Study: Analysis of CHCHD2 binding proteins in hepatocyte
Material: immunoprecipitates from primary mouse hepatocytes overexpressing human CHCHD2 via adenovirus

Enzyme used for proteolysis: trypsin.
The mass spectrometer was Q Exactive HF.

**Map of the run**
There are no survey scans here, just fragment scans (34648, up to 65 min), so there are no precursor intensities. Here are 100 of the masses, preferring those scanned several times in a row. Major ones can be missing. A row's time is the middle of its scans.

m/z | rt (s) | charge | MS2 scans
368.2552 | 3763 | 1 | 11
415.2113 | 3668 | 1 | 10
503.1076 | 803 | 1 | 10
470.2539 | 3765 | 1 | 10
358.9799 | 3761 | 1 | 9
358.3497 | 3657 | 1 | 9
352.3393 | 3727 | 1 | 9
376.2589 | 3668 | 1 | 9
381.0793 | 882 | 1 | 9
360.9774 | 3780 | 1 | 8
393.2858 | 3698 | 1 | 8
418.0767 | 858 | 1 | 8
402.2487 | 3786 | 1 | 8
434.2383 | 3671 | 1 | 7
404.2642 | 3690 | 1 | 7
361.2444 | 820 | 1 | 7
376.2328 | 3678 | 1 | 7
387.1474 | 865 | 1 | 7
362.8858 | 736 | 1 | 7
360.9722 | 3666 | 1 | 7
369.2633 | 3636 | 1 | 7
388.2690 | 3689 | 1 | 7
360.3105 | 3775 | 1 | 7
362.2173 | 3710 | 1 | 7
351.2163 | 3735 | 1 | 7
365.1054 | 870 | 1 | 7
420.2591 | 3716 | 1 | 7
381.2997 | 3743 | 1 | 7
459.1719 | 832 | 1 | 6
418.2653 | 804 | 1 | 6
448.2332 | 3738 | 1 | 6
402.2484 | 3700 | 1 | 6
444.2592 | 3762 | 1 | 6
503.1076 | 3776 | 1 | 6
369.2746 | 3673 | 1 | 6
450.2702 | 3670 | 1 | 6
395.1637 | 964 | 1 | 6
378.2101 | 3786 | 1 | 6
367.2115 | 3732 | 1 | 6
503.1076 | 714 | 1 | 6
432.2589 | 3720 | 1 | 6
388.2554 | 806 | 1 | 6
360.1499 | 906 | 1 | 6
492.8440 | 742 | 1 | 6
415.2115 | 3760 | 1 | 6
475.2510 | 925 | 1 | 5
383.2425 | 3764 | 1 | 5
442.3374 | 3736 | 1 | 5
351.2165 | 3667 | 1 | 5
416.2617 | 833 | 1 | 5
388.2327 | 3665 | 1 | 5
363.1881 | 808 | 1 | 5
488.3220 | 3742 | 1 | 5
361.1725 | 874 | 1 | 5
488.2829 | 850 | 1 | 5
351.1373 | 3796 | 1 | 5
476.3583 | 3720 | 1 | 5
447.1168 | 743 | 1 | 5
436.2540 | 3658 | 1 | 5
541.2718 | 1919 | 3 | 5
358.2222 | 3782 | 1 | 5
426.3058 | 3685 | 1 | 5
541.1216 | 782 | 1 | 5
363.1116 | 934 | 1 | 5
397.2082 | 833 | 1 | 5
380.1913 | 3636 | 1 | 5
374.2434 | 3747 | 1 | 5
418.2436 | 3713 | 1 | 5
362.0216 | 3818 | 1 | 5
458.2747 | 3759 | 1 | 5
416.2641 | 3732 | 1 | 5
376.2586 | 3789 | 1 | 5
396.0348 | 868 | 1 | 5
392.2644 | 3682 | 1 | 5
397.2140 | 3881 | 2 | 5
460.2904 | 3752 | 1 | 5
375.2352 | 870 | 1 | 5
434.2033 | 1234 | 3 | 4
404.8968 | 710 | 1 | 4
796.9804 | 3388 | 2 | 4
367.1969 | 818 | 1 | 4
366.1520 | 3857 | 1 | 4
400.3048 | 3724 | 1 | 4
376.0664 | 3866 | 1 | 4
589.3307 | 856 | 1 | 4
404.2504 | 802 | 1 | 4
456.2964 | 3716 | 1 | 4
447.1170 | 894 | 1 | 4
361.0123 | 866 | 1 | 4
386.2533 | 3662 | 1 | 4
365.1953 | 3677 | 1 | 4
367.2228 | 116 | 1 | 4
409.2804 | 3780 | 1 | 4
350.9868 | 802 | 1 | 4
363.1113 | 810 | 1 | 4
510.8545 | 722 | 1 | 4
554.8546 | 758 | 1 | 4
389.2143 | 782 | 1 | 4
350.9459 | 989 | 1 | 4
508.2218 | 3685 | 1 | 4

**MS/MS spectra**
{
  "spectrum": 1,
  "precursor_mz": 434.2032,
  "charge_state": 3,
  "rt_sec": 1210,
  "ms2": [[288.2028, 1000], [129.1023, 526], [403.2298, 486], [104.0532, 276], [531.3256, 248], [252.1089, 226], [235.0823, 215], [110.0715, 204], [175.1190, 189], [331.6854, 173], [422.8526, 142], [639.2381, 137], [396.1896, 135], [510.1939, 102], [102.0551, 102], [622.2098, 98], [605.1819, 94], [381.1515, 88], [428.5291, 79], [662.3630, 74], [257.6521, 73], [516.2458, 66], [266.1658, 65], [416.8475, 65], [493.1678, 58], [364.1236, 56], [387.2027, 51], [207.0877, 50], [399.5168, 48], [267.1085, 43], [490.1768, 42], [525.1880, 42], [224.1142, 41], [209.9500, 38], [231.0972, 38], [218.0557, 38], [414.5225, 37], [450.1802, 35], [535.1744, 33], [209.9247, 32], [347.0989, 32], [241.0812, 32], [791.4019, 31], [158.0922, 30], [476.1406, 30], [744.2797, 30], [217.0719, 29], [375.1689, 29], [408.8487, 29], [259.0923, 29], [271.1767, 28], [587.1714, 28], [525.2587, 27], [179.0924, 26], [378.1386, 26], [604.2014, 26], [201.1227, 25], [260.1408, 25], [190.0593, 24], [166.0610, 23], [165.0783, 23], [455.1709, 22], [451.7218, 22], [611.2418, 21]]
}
Assignments: 175.1190 is y1; 288.2028 is y2; 403.2298 is y3; 531.3256 is y4; 266.1658 is y4++; 662.3630 is y5; 331.6854 is y5++; 791.4019 is y6; 396.1896 is y9+++; 252.1089 is b2; 381.1515 is b3; 510.1939 is b4; 639.2381 is b5; 158.0922 is y1-NH3; 271.1767 is y2-NH3; 257.6521 is y4-NH3++; 387.2027 is y6-H2O++; 451.7218 is y7-H2O++; 516.2458 is y8-H2O++; 235.0823 is b2-NH3; 364.1236 is b3-NH3; 493.1678 is b4-NH3; 622.2098 is b5-NH3; 224.1142 is a2; 611.2418 is a5; 428.5291 is parent-NH3+++; 231.0972 is internal EE-CO; 241.0812 is internal EE-H2O; 259.0923 is internal EE; 260.1408 is internal MK; 267.1085 is internal HE; 375.1689 is internal MKD; 102.0551 is imm. E; 104.0532 is imm. M; 110.0715 is imm. H
Candidate: NHEEEMKDLR - firm, 99%

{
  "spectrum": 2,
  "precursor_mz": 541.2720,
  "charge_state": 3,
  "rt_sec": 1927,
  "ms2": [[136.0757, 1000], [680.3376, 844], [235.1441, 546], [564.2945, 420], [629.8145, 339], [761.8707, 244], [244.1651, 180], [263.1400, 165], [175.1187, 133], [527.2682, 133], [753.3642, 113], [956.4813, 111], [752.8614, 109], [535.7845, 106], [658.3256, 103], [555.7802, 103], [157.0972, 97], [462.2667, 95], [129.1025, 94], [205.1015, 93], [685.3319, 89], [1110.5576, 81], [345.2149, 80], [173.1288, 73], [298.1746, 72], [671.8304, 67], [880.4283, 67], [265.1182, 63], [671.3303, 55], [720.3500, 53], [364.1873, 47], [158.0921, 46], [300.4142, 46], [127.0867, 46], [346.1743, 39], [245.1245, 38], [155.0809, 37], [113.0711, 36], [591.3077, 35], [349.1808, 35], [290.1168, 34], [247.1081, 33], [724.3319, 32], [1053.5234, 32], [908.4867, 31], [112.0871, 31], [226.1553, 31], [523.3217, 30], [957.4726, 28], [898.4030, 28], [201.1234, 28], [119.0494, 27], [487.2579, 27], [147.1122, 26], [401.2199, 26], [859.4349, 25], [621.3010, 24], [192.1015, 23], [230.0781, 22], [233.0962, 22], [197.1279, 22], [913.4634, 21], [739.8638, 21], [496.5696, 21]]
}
Assignments: 175.1187 is y1; 349.1808 is y3; 462.2667 is y4; 591.3077 is y5; 720.3500 is y6; 487.2579 is y8++; 535.7845 is y9++; 564.2945 is y10++; 629.8145 is y11++; 680.3376 is y12++; 761.8707 is y13++; 263.1400 is b2; 364.1873 is b3; 158.0921 is y1-NH3; 859.4349 is y7-NH3; 956.4813 is y8-NH3; 1053.5234 is y9-NH3; 527.2682 is y9-NH3++; 1110.5576 is y10-NH3; 555.7802 is y10-NH3++; 621.3010 is y11-NH3++; 671.3303 is y12-H2O++; 752.8614 is y13-H2O++; 753.3642 is y13-NH3++; 346.1743 is b3-H2O; 671.8304 is b12-H2O++; 235.1441 is a2; 127.0867 is internal GP-CO; 155.0809 is internal GP; 173.1288 is internal LS-CO; 201.1234 is internal LS; 205.1015 is internal TM-CO; 233.0962 is internal TM; 247.1081 is internal YT-H2O; 265.1182 is internal YT; 290.1168 is internal TMG; 112.0871 is imm. R-NH3; 136.0757 is imm. Y
Candidate: VYTMGPPREELSSR - firm, 99%

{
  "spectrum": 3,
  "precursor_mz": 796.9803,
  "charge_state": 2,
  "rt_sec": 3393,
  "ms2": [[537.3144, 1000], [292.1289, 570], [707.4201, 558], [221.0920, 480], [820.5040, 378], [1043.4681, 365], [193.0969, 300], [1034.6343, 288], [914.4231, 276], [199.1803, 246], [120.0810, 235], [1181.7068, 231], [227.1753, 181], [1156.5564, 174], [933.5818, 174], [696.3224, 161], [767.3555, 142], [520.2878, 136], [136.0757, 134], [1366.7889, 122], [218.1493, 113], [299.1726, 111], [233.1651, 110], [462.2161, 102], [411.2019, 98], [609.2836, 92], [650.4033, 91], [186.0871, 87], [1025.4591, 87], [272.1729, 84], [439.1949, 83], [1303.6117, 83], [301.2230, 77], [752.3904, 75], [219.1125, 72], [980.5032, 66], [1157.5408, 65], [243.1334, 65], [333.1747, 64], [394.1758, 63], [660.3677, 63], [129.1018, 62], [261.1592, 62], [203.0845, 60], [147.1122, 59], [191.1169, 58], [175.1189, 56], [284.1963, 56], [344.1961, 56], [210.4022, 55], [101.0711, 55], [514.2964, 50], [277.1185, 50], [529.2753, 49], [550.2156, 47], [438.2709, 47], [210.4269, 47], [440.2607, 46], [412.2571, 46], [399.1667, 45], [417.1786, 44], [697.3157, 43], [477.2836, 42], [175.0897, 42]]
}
Assignments: 175.1189 is y1; 272.1729 is y2; 440.2607 is y4; 537.3144 is y5; 650.4033 is y6; 707.4201 is y7; 820.5040 is y8; 933.5818 is y9; 1034.6343 is y10; 1181.7068 is y11; 1366.7889 is y13; 227.1753 is b2; 284.1963 is b3; 412.2571 is b4; 660.3677 is b6; 520.2878 is y5-NH3; 199.1803 is a2; 186.0871 is internal GQ; 299.1726 is internal LGQ; 101.0711 is imm. Q; 120.0810 is imm. F
Candidate: LLGQFTLIGIPPAPR - firm, 99%
Further peaks fit a co-eluting peptide: GYAFIEFASFEDAK/2 at m/z 797.87, with 147.1122 is y1; 218.1493 is y2; 221.0920 is b2; 292.1289 is b3; 333.1747 is y3; 439.1949 is b4; 462.2161 is y4; 609.2836 is y5; 696.3224 is y6; 767.3555 is y7; 914.4231 is y8; 1043.4681 is y9; 1156.5564 is y10

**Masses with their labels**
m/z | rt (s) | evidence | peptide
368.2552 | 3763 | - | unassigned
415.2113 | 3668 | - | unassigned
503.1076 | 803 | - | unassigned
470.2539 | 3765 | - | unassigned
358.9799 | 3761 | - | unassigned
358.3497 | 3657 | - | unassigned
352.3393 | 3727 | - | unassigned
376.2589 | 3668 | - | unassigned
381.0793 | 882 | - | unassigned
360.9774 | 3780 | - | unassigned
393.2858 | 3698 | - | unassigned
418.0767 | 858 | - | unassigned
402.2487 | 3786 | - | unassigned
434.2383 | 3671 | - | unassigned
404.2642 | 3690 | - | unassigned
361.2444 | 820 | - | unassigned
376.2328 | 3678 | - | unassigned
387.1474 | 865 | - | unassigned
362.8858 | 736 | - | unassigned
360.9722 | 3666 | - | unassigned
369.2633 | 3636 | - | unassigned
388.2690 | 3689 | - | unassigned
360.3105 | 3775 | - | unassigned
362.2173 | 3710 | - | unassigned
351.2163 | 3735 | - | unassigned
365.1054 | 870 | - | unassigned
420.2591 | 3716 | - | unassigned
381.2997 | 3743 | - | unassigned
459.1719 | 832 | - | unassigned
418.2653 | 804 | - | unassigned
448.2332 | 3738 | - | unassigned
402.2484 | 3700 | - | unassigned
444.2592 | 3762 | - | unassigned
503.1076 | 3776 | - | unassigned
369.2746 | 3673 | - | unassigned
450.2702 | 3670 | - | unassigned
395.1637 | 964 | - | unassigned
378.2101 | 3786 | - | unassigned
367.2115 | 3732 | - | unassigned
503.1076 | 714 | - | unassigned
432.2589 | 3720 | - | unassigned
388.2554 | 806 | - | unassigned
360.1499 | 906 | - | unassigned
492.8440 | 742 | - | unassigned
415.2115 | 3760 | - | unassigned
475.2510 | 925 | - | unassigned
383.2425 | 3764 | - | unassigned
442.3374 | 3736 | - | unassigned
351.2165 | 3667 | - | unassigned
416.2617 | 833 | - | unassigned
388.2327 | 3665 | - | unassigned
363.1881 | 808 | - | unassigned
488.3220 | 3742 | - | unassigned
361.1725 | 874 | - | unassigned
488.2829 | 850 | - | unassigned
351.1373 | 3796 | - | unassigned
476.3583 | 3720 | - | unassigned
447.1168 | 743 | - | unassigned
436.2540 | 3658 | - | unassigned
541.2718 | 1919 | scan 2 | VYTMGPPREELSSR
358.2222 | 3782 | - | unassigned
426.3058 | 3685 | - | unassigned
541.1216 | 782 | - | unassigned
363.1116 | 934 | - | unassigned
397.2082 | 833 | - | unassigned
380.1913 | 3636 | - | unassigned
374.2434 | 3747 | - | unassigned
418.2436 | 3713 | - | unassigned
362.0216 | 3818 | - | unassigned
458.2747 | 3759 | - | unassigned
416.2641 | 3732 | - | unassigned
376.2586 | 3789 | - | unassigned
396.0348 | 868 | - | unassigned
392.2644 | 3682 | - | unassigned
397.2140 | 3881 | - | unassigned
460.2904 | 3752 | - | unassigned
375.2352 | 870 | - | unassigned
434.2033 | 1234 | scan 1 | NHEEEMKDLR
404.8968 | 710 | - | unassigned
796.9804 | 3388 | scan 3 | LLGQFTLIGIPPAPR
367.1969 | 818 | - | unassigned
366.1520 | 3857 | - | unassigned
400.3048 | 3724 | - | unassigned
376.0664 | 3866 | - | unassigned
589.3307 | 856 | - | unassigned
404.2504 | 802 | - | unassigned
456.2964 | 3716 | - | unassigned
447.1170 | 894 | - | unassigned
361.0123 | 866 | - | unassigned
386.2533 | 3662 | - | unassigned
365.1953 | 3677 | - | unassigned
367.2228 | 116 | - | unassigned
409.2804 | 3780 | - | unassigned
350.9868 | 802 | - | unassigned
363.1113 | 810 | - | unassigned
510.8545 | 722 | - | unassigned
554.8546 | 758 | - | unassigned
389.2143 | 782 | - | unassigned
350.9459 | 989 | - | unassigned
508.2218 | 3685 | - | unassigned